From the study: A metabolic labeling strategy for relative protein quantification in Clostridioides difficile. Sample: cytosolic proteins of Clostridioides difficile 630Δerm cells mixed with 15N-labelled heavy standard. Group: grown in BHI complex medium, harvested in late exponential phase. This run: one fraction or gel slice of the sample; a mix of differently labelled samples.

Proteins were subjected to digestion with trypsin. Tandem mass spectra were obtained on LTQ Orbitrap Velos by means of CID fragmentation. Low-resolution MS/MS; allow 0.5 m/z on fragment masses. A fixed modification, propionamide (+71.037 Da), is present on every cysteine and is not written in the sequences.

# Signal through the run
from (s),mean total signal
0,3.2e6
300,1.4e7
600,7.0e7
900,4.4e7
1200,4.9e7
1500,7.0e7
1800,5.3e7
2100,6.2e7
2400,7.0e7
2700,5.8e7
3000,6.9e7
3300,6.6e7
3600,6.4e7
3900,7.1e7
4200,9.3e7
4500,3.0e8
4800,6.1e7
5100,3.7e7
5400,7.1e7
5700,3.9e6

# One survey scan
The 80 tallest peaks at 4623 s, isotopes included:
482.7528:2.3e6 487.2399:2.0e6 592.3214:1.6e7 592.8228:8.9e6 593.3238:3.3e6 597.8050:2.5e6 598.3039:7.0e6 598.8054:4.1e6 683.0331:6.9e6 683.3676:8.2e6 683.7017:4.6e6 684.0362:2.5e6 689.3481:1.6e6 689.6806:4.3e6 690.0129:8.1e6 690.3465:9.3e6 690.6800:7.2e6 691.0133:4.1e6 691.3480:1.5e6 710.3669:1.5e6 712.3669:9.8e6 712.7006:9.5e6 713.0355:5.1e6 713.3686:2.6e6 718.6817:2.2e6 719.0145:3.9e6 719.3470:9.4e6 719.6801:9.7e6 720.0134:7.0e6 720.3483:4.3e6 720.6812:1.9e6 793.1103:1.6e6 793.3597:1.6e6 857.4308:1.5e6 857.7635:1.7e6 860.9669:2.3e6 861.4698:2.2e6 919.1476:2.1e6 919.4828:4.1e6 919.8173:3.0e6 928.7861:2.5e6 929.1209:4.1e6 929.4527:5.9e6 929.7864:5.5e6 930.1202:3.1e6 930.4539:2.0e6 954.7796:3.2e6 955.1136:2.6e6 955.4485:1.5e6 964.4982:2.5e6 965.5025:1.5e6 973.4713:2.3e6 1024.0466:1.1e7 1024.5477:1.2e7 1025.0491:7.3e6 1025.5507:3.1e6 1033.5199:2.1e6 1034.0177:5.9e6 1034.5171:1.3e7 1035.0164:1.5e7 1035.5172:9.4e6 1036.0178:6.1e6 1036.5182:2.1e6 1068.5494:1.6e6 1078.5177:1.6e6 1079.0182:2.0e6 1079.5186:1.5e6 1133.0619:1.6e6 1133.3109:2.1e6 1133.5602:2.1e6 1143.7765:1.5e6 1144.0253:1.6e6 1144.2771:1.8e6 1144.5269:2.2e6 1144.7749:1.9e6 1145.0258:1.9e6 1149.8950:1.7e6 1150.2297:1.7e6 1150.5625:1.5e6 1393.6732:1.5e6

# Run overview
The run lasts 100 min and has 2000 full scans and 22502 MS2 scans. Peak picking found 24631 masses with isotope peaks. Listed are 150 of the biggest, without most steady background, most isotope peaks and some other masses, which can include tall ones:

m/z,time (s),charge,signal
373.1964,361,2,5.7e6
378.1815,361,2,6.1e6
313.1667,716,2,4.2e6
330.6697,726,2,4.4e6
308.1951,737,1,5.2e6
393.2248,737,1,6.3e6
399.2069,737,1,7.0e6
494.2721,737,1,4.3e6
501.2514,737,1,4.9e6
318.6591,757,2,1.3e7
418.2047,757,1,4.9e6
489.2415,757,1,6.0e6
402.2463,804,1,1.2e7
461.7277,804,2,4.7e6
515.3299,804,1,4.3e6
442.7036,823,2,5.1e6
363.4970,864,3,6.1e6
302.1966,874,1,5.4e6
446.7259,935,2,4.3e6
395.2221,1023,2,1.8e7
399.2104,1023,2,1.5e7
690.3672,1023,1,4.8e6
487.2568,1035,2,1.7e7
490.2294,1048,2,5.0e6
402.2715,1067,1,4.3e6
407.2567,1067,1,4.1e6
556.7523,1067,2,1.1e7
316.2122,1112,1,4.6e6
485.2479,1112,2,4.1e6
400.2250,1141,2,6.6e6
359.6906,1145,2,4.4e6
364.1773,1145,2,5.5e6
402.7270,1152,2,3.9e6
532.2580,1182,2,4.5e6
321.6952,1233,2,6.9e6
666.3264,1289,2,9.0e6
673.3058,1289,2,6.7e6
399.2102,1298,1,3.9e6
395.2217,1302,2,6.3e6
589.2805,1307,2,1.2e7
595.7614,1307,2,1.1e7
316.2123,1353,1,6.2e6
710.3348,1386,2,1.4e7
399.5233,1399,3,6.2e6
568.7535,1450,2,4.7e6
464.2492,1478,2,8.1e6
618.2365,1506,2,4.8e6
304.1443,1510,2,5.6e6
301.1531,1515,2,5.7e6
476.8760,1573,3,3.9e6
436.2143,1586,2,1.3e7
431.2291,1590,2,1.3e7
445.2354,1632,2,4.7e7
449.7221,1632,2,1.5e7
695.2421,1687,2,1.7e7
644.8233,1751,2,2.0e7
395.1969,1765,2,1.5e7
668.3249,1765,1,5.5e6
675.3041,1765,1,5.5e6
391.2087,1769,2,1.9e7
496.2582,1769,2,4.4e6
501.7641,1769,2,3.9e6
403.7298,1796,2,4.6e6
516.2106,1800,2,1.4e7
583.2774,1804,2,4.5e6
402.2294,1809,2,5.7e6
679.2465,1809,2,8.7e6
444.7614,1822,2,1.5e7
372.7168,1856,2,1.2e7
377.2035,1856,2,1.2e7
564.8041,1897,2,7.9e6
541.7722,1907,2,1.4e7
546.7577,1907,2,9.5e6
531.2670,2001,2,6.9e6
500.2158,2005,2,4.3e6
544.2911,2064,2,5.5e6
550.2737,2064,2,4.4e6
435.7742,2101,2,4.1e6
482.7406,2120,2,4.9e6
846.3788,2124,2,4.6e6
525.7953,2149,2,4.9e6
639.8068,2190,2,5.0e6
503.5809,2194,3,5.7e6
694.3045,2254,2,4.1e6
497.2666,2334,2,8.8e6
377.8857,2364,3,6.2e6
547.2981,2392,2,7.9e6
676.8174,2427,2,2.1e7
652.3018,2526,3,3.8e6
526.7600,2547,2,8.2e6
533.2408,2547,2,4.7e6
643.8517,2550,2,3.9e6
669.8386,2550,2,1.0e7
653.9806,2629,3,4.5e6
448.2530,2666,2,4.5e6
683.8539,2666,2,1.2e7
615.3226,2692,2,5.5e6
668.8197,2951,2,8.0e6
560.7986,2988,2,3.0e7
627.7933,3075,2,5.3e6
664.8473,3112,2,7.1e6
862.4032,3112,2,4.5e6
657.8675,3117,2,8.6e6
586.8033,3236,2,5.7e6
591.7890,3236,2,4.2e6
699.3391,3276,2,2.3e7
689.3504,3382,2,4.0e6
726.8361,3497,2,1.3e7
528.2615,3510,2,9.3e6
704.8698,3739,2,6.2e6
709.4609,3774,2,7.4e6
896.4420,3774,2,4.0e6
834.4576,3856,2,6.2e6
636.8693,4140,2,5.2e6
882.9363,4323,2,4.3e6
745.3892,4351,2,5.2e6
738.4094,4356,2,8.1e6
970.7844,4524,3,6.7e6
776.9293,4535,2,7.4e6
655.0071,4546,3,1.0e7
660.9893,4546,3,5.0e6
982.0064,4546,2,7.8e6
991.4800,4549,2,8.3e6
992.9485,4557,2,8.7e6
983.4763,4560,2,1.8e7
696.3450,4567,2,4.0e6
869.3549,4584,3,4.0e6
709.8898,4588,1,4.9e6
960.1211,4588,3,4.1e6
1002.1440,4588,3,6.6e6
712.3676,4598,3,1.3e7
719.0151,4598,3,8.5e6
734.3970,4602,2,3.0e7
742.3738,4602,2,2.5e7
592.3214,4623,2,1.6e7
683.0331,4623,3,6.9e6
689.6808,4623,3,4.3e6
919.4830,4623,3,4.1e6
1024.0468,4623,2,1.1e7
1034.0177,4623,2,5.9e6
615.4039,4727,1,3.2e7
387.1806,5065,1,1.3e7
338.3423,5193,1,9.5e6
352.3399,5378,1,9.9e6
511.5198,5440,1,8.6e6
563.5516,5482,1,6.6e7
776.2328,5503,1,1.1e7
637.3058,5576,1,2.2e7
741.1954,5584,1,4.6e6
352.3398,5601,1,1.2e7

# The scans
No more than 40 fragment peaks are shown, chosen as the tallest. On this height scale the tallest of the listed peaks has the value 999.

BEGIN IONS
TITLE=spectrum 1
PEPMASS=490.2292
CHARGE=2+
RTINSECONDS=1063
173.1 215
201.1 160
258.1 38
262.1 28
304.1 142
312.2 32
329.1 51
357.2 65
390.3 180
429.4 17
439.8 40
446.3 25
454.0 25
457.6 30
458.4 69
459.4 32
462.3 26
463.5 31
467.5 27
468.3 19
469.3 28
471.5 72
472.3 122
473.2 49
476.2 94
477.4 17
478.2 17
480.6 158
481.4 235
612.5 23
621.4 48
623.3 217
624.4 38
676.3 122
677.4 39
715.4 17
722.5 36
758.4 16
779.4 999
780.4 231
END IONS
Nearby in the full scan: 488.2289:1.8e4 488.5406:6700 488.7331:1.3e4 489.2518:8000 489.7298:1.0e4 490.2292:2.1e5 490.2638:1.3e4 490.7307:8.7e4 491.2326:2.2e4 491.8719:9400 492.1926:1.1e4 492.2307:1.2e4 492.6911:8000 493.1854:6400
Peaks accounted for:
y(2) 304.1
y(4) 476.2
y(5) 623.3
y(5)(2+) 312.2
y(6) 722.5
y(7) 779.4
y(7)(2+) 390.3
y(8)(2+) 439.8
b(2) 201.1
b(3) 258.1
b(4) 357.2
b(7) 676.3
a(2) 173.1
prec-H2O(2+) 481.4
y(4)+i 477.4
y(5)+i 624.4
b(7)+i 677.4
y(7)+i 780.4
Plausible peptides:
- TVGVM[+15.9949]GDER: 0.99
Source protein: GMP synthase [glutamine-hydrolyzing] (guaA, Q18CT8)

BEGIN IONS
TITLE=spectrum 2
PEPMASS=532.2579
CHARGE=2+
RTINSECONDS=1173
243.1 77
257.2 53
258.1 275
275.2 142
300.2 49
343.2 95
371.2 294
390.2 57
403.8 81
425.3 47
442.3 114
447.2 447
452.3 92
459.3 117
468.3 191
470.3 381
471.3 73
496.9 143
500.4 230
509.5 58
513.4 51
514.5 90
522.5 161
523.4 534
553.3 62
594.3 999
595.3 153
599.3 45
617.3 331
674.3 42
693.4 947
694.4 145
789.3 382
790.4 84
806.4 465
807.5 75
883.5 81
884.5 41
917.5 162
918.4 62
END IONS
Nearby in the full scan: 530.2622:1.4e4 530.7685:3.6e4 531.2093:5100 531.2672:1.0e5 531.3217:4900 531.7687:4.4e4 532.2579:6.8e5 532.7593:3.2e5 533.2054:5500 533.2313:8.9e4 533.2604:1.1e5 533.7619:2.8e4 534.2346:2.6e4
Peaks accounted for:
y(2) 275.2
y(3) 390.2
y(4) 447.2
y(5) 594.3
y(6) 693.4
y(7) 806.4
y(7)(2+) 403.8
y(8)(2+) 468.3
y(9)(2+) 496.9
b(3) 258.1
b(4) 371.2
b(5) 470.3
b(6) 617.3
b(7) 674.3
b(8) 789.3
b(9) 917.5
y(2)-H2O 257.2
b(5)-H2O 452.3
b(6)-H2O 599.3
a(4) 343.2
a(5) 442.3
prec-H2O(2+) 523.4
b(5)+i 471.3
y(5)+i 595.3
y(6)+i 694.4
b(8)+i 790.4
y(7)+i 807.5
Plausible peptides:
- AGELVM[+15.9949]GDQK: 0.99
Source protein: PTS system, glucose-specific IIBC component (ptsG-BC, Q183A0)

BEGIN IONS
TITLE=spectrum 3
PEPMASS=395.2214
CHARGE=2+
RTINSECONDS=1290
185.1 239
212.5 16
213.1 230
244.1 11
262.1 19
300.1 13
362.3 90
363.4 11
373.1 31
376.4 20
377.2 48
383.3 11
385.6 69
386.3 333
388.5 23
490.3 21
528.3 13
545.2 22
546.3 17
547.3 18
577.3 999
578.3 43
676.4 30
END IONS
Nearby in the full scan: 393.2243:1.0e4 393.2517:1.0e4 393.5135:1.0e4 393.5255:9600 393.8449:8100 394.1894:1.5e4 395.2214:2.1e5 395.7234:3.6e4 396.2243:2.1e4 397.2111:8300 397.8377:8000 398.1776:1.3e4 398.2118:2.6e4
Peaks accounted for:
y(2) 262.1
y(4) 490.3
y(5) 577.3
y(6) 676.4
b(2) 213.1
b(5) 528.3
y(3)-H2O 373.1
a(2) 185.1
prec-H2O(2+) 386.3
y(5)+i 578.3
Plausible peptides:
- LVSVEDK: 0.99
Source protein: Trigger factor (tig, Q180E9)

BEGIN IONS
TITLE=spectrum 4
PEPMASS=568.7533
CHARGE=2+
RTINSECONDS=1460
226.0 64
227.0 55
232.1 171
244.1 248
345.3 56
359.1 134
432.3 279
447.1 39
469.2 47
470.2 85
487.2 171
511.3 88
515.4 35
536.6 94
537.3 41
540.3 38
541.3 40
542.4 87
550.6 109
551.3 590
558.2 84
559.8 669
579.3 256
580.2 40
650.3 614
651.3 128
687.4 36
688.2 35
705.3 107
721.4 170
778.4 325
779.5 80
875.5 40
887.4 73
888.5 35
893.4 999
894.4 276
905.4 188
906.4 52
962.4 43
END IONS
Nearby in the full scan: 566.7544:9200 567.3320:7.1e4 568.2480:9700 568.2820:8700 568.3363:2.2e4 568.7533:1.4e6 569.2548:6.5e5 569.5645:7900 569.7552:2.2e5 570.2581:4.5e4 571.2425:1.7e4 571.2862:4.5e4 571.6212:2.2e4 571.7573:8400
Peaks accounted for:
y(2) 232.1
y(3) 345.3
y(4) 432.3
y(5) 579.3
y(6) 650.3
y(7) 721.4
y(8) 778.4
y(9) 893.4
y(9)(2+) 447.1
y(10)(2+) 511.3
b(2) 244.1
b(3) 359.1
b(5) 487.2
b(6) 558.2
b(7) 705.3
b(9) 905.4
b(10) 962.4
y(9)-H2O 875.5
b(2)-H2O 226.0
b(5)-H2O 469.2
b(5)-NH3 470.2
b(6)-H2O 540.3
b(6)-NH3 541.3
b(7)-H2O 687.4
b(9)-H2O 887.4
prec-H2O(2+) 559.8
y(5)+i 580.2
y(6)+i 651.3
y(8)+i 779.5
y(9)+i 894.4
b(9)+i 906.4
Plausible peptides:
- DQN[+0.9840]GAAM[+15.9949]SLGR: 0.99
Source protein: Formate acetyltransferase (plfB, Q189V5)

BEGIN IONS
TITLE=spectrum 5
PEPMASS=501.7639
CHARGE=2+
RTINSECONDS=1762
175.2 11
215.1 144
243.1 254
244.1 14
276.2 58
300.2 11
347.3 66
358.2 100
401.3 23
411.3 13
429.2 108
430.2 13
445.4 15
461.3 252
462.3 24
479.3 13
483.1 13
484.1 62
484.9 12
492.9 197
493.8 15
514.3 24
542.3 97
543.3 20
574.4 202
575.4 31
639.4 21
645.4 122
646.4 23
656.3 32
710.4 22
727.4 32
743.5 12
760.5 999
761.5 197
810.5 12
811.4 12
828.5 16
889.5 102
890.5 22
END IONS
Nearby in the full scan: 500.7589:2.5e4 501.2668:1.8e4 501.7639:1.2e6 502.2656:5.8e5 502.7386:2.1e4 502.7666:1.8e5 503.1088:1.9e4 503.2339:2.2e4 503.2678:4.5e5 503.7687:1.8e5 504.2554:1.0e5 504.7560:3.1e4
Peaks accounted for:
y(2) 276.2
y(3) 347.3
y(4) 461.3
y(5) 574.4
y(6) 645.4
y(7) 760.5
y(8) 889.5
b(2) 243.1
b(3) 358.2
b(4) 429.2
b(5) 542.3
b(6) 656.3
b(7) 727.4
b(8) 828.5
b(6)-NH3 639.4
b(7)-NH3 710.4
a(2) 215.1
a(4) 401.3
a(5) 514.3
prec-H2O(2+) 492.9
b(4)+i 430.2
y(4)+i 462.3
b(5)+i 543.3
y(5)+i 575.4
y(6)+i 646.4
y(7)+i 761.5
y(8)+i 890.5
Plausible peptides:
- IEDALNATR: 0.99
Source protein: Chaperonin GroEL (groEL, Q18CT5)

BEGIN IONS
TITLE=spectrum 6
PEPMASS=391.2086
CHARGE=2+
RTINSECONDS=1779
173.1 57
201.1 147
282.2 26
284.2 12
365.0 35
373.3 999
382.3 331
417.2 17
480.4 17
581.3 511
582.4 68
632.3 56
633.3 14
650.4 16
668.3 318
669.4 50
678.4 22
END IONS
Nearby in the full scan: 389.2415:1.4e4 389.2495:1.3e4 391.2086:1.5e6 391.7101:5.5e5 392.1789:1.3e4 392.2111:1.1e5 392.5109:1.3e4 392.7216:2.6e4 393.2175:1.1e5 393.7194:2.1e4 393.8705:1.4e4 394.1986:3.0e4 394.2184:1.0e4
Peaks accounted for:
y(5) 581.3
y(6) 668.3
b(2) 201.1
b(4) 417.2
y(5)-H2O(2+) 282.2
y(6)-H2O 650.4
b(3)-H2O 284.2
a(2) 173.1
prec-H2O(2+) 382.3
y(5)+i 582.4
y(6)+i 669.4
Plausible peptides:
- ISTDFAK: 0.99
Source protein: Oxidative stress glutamate synthase (CD630_08280, Q18A21)

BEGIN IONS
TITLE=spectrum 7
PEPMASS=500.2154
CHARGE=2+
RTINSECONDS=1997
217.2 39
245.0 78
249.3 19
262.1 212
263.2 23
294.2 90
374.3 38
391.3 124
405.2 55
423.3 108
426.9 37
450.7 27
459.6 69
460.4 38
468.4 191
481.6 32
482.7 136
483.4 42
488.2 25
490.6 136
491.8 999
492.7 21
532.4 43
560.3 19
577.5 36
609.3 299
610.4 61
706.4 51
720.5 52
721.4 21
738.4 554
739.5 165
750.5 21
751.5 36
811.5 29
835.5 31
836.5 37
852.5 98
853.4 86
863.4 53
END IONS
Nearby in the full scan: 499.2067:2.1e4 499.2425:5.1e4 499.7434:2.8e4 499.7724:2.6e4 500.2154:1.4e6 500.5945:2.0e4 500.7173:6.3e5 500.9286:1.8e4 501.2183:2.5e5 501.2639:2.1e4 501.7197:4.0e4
Peaks accounted for:
y(2) 294.2
y(3) 423.3
y(4) 609.3
y(5) 738.4
y(6) 852.5
y(6)(2+) 426.9
b(2) 262.1
b(3) 391.3
b(4) 577.5
b(5) 706.4
b(6) 853.4
y(3)-H2O 405.2
b(3)-NH3 374.3
b(4)-NH3 560.3
b(6)-NH3 836.5
y(4)+i 610.4
y(5)+i 739.5
Plausible peptides:
- FNEWEM[+15.9949]K: 0.99
Source protein: Proline--tRNA ligase 2 (proS2, Q18CD7)

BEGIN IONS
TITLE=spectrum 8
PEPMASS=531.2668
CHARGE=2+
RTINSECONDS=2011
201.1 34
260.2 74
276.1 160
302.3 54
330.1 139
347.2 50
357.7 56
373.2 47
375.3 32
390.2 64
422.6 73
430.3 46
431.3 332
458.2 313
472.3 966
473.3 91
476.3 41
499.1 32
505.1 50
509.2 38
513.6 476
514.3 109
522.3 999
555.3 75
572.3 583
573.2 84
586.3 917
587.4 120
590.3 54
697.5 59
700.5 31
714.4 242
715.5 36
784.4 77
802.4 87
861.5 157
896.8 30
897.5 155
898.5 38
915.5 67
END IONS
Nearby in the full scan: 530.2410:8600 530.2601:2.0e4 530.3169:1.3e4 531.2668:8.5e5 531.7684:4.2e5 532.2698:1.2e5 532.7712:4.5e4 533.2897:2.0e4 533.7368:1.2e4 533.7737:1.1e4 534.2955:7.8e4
Peaks accounted for:
y(2) 260.2
y(3) 375.3
y(4) 472.3
y(5) 586.3
y(6) 714.4
y(6)(2+) 357.7
y(7) 861.5
y(7)(2+) 431.3
b(2) 201.1
b(4) 476.3
b(5) 590.3
b(7) 802.4
y(6)-NH3 697.5
b(3)-H2O 330.1
b(4)-H2O 458.2
b(5)-H2O 572.3
b(7)-H2O 784.4
b(8)-H2O 897.5
prec-H2O(2+) 522.3
y(4)+i 473.3
y(5)+i 587.4
y(6)+i 715.5
Plausible peptides:
- EAFQNPDLK: 0.99
Source protein: Glucose-6-phosphate isomerase (pgi, Q180C9)

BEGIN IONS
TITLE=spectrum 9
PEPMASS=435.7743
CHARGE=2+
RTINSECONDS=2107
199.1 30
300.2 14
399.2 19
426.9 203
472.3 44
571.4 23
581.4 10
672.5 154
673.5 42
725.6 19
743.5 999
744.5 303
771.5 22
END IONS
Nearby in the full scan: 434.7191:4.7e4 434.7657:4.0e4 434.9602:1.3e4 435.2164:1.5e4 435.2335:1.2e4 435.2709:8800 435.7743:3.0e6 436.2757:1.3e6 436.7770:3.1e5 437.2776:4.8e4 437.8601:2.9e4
Peaks accounted for:
y(4) 472.3
b(3) 300.2
b(4) 399.2
b(6)-H2O 581.4
prec-H2O(2+) 426.9
Plausible peptides:
- LVSVSLPR: 0.90
Source protein: Large ribosomal subunit protein uL5 (rplE, Q18CH2)

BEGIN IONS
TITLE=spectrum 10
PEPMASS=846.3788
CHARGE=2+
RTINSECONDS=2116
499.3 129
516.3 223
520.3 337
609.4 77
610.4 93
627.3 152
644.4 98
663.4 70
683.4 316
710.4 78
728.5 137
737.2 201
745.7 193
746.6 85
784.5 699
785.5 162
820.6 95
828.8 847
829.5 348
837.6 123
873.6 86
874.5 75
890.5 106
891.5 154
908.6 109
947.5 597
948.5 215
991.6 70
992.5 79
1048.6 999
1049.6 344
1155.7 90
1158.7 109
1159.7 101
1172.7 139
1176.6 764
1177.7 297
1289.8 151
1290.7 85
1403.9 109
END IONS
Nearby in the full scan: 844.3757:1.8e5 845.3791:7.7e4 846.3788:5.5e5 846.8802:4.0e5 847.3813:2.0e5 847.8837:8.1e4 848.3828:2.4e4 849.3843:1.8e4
Peaks accounted for:
y(4) 520.3
y(5) 683.4
y(6) 784.5
y(7) 947.5
y(8) 1048.6
y(9) 1176.6
y(10) 1289.8
y(11) 1403.9
b(5) 516.3
b(6) 644.4
b(8) 908.6
b(10) 1172.7
y(9)-H2O 1158.7
b(5)-NH3 499.3
b(6)-NH3 627.3
b(7)-NH3 728.5
b(8)-H2O 890.5
b(8)-NH3 891.5
b(9)-H2O 991.6
b(9)-NH3 992.5
b(10)-NH3 1155.7
prec-H2O(2+) 837.6
y(6)+i 785.5
y(7)+i 948.5
y(8)+i 1049.6
y(9)-H2O+i 1159.7
y(9)+i 1177.7
y(10)+i 1290.7
Plausible peptides:
- SNSNLQTYTYSEER: 0.99
Source protein: ABC-type transport system, oligopeptide-family solute-binding protein (appA, Q183A6)

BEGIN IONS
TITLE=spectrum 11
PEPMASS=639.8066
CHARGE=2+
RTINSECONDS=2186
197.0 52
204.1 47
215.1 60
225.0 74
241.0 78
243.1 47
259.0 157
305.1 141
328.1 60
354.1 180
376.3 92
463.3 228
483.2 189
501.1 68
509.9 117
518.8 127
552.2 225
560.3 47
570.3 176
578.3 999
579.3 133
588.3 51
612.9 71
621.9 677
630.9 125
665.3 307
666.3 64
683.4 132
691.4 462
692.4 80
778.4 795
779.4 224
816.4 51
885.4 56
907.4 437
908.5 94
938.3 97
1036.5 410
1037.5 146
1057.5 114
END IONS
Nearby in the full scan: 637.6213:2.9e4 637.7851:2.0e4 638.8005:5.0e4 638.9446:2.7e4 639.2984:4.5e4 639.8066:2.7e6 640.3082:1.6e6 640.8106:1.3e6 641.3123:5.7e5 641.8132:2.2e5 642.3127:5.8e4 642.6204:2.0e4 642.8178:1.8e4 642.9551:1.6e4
Peaks accounted for:
y(2) 204.1
y(3) 305.1
y(4) 376.3
y(5) 463.3
y(6) 578.3
y(7) 691.4
y(8) 778.4
y(9) 907.4
y(10) 1036.5
y(10)(2+) 518.8
b(2) 243.1
b(4) 501.1
b(5) 588.3
b(7) 816.4
y(10)-H2O(2+) 509.9
b(2)-H2O 225.0
b(3)-H2O 354.1
b(4)-H2O 483.2
b(5)-H2O 570.3
b(6)-H2O 683.4
b(8)-H2O 885.4
b(10)-H2O 1057.5
a(2) 215.1
prec-H2O(2+) 630.9
y(6)+i 579.3
y(7)+i 692.4
y(8)+i 779.4
y(9)+i 908.5
y(10)+i 1037.5
Plausible peptides:
- EIEESIDSATGK: 0.99
Source protein: Precursor of the S-layer proteins (slpA, Q183M8)

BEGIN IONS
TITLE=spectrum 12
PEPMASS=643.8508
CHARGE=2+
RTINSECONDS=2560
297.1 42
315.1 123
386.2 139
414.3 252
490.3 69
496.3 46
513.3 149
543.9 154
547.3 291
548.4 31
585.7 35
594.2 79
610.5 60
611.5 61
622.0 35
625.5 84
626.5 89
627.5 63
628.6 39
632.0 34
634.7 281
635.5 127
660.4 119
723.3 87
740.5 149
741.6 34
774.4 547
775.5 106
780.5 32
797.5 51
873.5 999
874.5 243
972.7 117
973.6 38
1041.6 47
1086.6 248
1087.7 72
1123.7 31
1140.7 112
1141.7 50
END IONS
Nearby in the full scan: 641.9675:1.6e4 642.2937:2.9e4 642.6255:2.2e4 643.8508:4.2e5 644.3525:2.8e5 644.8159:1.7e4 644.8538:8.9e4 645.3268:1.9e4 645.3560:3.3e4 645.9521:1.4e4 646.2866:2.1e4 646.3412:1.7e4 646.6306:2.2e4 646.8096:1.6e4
Peaks accounted for:
y(4) 490.3
y(5) 547.3
y(6) 660.4
y(7) 774.4
y(8) 873.5
y(9) 972.7
y(10) 1086.6
y(10)(2+) 543.9
b(3) 315.1
b(4) 414.3
b(5) 513.3
b(7) 740.5
b(8) 797.5
b(10) 1041.6
b(11) 1140.7
b(3)-H2O 297.1
b(5)-NH3 496.3
b(8)-NH3 780.5
b(11)-NH3 1123.7
a(4) 386.2
prec-H2O(2+) 634.7
y(5)+i 548.4
b(7)+i 741.6
y(7)+i 775.5
y(8)+i 874.5
y(9)+i 973.6
y(10)+i 1087.7
b(11)+i 1141.7
Plausible peptides:
- VTNVVNIGDEVK: 0.99
Source protein: 30S ribosomal protein S1 (rpsA, Q18AI4)

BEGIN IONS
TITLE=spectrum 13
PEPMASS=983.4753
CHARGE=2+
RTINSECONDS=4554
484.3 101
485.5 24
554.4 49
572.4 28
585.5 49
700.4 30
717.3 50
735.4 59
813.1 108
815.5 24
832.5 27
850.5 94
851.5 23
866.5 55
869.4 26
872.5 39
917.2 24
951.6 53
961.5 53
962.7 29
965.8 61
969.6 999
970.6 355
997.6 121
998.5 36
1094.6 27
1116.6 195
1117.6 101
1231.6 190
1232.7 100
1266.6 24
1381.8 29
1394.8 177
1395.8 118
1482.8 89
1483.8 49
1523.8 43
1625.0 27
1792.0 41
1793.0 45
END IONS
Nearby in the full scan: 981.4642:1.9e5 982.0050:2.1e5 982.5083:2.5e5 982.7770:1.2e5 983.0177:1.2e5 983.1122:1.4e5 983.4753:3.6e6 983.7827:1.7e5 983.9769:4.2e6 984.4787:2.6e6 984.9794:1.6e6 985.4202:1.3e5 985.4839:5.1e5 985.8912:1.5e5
Peaks accounted for:
y(4) 484.3
y(5) 585.5
y(6) 700.4
y(7) 815.5
y(8) 872.5
y(9) 969.6
y(10) 1116.6
y(11) 1231.6
y(12) 1394.8
y(13) 1523.8
y(14) 1625.0
y(14)(2+) 813.1
y(15)(2+) 869.4
b(5) 572.4
b(6) 735.4
b(7) 850.5
b(8) 997.6
b(9) 1094.6
b(11) 1266.6
b(12) 1381.8
b(13) 1482.8
b(16) 1792.0
y(9)-H2O 951.6
y(16)-H2O(2+) 917.2
b(5)-H2O 554.4
b(6)-H2O 717.3
b(7)-H2O 832.5
b(7)+i 851.5
y(9)+i 970.6
b(8)+i 998.5
y(10)+i 1117.6
y(11)+i 1232.7
y(12)+i 1395.8
b(13)+i 1483.8
b(16)+i 1793.0
Plausible peptides:
- DLLTEYDFPGDDTPIVR: 0.99
Source protein: Elongation factor Tu (tuf1, Q18CE4)

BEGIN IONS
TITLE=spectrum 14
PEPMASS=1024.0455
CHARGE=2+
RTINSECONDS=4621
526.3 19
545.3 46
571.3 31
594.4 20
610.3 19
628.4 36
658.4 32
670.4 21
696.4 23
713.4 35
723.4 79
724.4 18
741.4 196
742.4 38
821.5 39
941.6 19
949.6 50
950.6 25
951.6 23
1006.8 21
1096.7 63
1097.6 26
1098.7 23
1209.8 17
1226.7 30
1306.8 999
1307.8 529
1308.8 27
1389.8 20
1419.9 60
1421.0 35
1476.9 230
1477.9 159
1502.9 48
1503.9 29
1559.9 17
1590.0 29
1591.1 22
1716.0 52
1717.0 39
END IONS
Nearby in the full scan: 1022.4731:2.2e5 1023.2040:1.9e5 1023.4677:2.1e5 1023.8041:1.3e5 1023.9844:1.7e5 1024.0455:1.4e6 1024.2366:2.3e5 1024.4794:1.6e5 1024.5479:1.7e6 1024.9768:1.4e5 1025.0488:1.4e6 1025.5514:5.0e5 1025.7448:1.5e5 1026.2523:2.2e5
Peaks accounted for:
y(6) 545.3
y(7) 658.4
y(8) 821.5
y(9) 949.6
y(10) 1096.7
y(12) 1306.8
y(13) 1419.9
y(14) 1476.9
y(15) 1590.0
b(6) 571.3
b(7) 628.4
b(8) 741.4
b(10) 951.6
b(11) 1098.7
b(12) 1226.7
b(13) 1389.8
b(14) 1502.9
b(15) 1559.9
b(17) 1716.0
b(7)-H2O 610.3
b(8)-H2O 723.4
a(8) 713.4
b(8)+i 742.4
y(9)+i 950.6
y(10)+i 1097.6
y(12)+i 1307.8
y(13)+i 1421.0
y(14)+i 1477.9
b(14)+i 1503.9
y(15)+i 1591.1
b(17)+i 1717.0
Plausible peptides:
- AAADEIGLPLFQYLGGVNAK: 0.99
Source protein: Enolase (eno, Q181T5)

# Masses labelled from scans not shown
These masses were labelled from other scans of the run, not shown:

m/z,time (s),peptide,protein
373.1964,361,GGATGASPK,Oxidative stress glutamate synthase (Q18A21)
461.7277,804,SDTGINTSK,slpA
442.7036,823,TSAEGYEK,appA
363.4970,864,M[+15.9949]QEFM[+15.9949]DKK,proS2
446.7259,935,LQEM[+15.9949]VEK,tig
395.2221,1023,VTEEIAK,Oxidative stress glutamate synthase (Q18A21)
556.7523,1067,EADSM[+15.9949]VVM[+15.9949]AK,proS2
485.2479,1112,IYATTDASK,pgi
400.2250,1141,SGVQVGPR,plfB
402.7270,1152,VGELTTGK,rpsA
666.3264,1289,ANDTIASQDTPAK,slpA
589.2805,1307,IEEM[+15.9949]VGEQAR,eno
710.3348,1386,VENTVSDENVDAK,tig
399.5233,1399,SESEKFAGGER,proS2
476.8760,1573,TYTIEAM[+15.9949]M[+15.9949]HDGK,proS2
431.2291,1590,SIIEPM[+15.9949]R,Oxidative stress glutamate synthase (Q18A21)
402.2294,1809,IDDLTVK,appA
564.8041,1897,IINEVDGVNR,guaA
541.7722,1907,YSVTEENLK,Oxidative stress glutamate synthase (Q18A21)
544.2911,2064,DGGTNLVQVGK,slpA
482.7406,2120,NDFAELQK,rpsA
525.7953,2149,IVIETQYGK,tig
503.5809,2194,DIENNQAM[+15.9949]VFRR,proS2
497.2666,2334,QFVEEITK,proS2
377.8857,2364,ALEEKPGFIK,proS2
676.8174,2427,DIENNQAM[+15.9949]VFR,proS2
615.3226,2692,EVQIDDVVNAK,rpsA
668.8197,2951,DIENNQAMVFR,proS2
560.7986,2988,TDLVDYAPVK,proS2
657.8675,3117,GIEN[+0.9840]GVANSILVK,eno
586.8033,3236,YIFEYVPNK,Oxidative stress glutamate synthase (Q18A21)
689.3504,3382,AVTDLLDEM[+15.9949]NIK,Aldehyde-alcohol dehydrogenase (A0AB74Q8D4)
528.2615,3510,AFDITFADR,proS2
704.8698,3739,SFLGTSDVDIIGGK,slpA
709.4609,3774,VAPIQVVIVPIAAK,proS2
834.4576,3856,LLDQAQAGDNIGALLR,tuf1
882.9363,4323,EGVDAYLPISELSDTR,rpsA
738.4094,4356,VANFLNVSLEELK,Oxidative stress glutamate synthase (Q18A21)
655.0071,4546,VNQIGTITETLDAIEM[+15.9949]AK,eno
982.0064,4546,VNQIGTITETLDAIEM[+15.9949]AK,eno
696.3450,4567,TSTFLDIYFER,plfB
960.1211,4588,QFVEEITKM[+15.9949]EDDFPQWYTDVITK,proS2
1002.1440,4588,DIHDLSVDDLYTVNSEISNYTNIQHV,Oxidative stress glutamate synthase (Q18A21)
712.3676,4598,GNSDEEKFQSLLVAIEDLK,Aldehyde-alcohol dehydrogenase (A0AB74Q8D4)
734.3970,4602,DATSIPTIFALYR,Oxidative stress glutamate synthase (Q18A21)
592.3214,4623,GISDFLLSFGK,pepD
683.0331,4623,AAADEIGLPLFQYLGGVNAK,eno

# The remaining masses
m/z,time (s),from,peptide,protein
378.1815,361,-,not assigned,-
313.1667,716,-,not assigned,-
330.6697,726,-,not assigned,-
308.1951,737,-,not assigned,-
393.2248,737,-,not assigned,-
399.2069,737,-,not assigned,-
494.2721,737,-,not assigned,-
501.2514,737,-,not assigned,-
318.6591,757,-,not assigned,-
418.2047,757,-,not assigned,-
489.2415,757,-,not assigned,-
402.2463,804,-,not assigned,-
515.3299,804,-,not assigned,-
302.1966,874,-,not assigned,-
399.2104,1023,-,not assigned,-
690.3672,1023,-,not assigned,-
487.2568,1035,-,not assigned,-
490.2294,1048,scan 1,TVGVM[+15.9949]GDER,guaA
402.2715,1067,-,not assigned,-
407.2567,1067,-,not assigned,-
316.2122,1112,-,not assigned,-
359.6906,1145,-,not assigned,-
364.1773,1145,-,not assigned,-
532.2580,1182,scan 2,AGELVM[+15.9949]GDQK,ptsG-BC
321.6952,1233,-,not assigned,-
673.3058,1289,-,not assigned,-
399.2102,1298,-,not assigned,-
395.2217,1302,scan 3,LVSVEDK,tig
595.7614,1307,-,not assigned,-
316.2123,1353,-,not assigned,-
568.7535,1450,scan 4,DQN[+0.9840]GAAM[+15.9949]SLGR,plfB
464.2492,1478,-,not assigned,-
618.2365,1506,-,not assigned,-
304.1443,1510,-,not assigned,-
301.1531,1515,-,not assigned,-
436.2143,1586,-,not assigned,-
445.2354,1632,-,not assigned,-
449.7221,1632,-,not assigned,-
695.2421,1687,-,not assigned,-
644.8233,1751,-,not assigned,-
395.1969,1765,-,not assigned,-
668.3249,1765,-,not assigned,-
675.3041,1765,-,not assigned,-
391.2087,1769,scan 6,ISTDFAK,Oxidative stress glutamate synthase (Q18A21)
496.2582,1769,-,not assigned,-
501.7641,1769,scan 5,IEDALNATR,groEL
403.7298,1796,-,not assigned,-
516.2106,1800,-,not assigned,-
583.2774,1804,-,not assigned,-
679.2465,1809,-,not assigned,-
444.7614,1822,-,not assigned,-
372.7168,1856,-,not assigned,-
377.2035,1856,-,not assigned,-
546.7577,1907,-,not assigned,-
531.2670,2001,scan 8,EAFQNPDLK,pgi
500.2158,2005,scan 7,FNEWEM[+15.9949]K,proS2
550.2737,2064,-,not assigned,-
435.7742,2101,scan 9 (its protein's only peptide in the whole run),LVSVSLPR,rplE (rests on one peptide)
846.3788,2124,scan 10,SNSNLQTYTYSEER,appA
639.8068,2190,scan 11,EIEESIDSATGK,slpA
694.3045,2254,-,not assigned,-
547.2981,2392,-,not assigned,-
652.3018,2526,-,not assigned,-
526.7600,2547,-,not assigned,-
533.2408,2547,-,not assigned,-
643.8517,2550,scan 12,VTNVVNIGDEVK,rpsA
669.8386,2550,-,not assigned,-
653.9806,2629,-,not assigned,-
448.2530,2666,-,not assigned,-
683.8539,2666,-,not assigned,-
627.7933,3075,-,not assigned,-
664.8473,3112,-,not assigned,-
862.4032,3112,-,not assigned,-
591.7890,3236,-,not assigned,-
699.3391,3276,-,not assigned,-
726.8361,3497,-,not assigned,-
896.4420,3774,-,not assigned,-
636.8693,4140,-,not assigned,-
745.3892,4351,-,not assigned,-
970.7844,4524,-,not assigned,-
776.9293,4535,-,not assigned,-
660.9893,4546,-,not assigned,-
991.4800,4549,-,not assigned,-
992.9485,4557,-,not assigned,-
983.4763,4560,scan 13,DLLTEYDFPGDDTPIVR,tuf1
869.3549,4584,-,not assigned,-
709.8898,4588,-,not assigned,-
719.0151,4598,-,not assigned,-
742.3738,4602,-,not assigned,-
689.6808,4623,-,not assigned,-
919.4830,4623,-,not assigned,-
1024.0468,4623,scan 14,AAADEIGLPLFQYLGGVNAK,eno
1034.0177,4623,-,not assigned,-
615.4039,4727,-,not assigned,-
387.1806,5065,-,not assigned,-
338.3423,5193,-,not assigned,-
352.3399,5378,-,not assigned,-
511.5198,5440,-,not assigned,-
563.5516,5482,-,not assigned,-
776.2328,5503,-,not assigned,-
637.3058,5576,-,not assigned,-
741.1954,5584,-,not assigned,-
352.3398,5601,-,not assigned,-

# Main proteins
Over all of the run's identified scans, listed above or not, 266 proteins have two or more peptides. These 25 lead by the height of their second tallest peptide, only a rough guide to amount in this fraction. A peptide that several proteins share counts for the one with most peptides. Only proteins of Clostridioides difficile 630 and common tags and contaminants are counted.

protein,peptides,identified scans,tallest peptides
"Proline--tRNA ligase 2 (proS2, Q18CD7)",42,340,3.0e7 2.1e7 1.1e7
"Oxidative stress glutamate synthase (CD630_08280, Q18A21)",44,183,3.0e7 1.9e7 1.8e7
"Enolase (eno, Q181T5)",20,123,1.2e7 1.1e7 1.0e7
"Trigger factor (tig, Q180E9)",29,110,1.4e7 6.3e6 4.9e6
"Precursor of the S-layer proteins (slpA, Q183M8)",50,106,9.0e6 6.2e6 5.5e6
"Elongation factor Tu (tuf1, Q18CE4)",21,68,1.8e7 6.2e6 4.6e6
"Glucose-6-phosphate isomerase (pgi, Q180C9)",19,61,6.9e6 6.2e6 4.1e6
"ABC-type transport system, oligopeptide-family solute-binding protein (appA, Q183A6)",42,137,5.7e6 5.1e6 4.6e6
"GMP synthase [glutamine-hydrolyzing] (guaA, Q18CT8)",28,78,7.9e6 5.0e6 3.6e6
"30S ribosomal protein S1 (rpsA, Q18AI4)",23,40,5.5e6 4.9e6 4.3e6
"Formate acetyltransferase (plfB, Q189V5)",32,153,6.6e6 4.7e6 4.0e6
"Aldehyde-alcohol dehydrogenase (adhE_1, A0AB74Q8D4)",58,448,1.3e7 4.0e6 3.3e6
"Pyruvate:ferredoxin oxidoreductase (pfo, Q183B6)",55,320,3.3e6 3.0e6 2.9e6
"Inositol-5'-monophosphate dehydrogenase (IMP dehydrogenase) (IMPDH) (IMPD) (guaB, Q185K9)",26,78,3.3e6 2.7e6 2.4e6
"Chaperonin GroEL (groEL, Q18CT5)",37,107,3.9e6 2.6e6 2.6e6
"Elongation factor G (fusA, Q18CF4)",32,108,3.5e6 2.3e6 2.0e6
"2,3-bisphosphoglycerate-independent phosphoglycerate mutase (gpmI, Q181T7)",22,48,2.6e6 2.2e6 1.1e6
"Chaperone protein DnaK (dnaK, Q182E8)",37,101,2.9e6 2.1e6 1.6e6
"Tyrosine--tRNA ligase (tyrS, Q18C40)",22,45,2.6e6 1.9e6 1.8e6
"D-proline reductase proprotein prdA (prdA, Q17ZY9)",13,37,3.0e6 1.9e6 1.7e6
"Cytosol non-specific dipeptidase (pepD, Q189Q4)",16,59,1.6e7 1.7e6 1.3e6
"Cysteine--tRNA ligase (cysS, Q18CD5)",21,42,2.1e6 1.7e6 1.5e6
"DNA-directed RNA polymerase subunit beta (rpoB, Q18CF1)",31,41,2.1e6 1.6e6 1.3e6
"Serine--tRNA ligase (serS1, Q18C97)",22,40,2.0e6 1.6e6 5.8e5
"Glutamine--fructose-6-phosphate aminotransferase [isomerizing] (glmS, Q18CK9)",18,40,2.3e6 1.6e6 1.4e6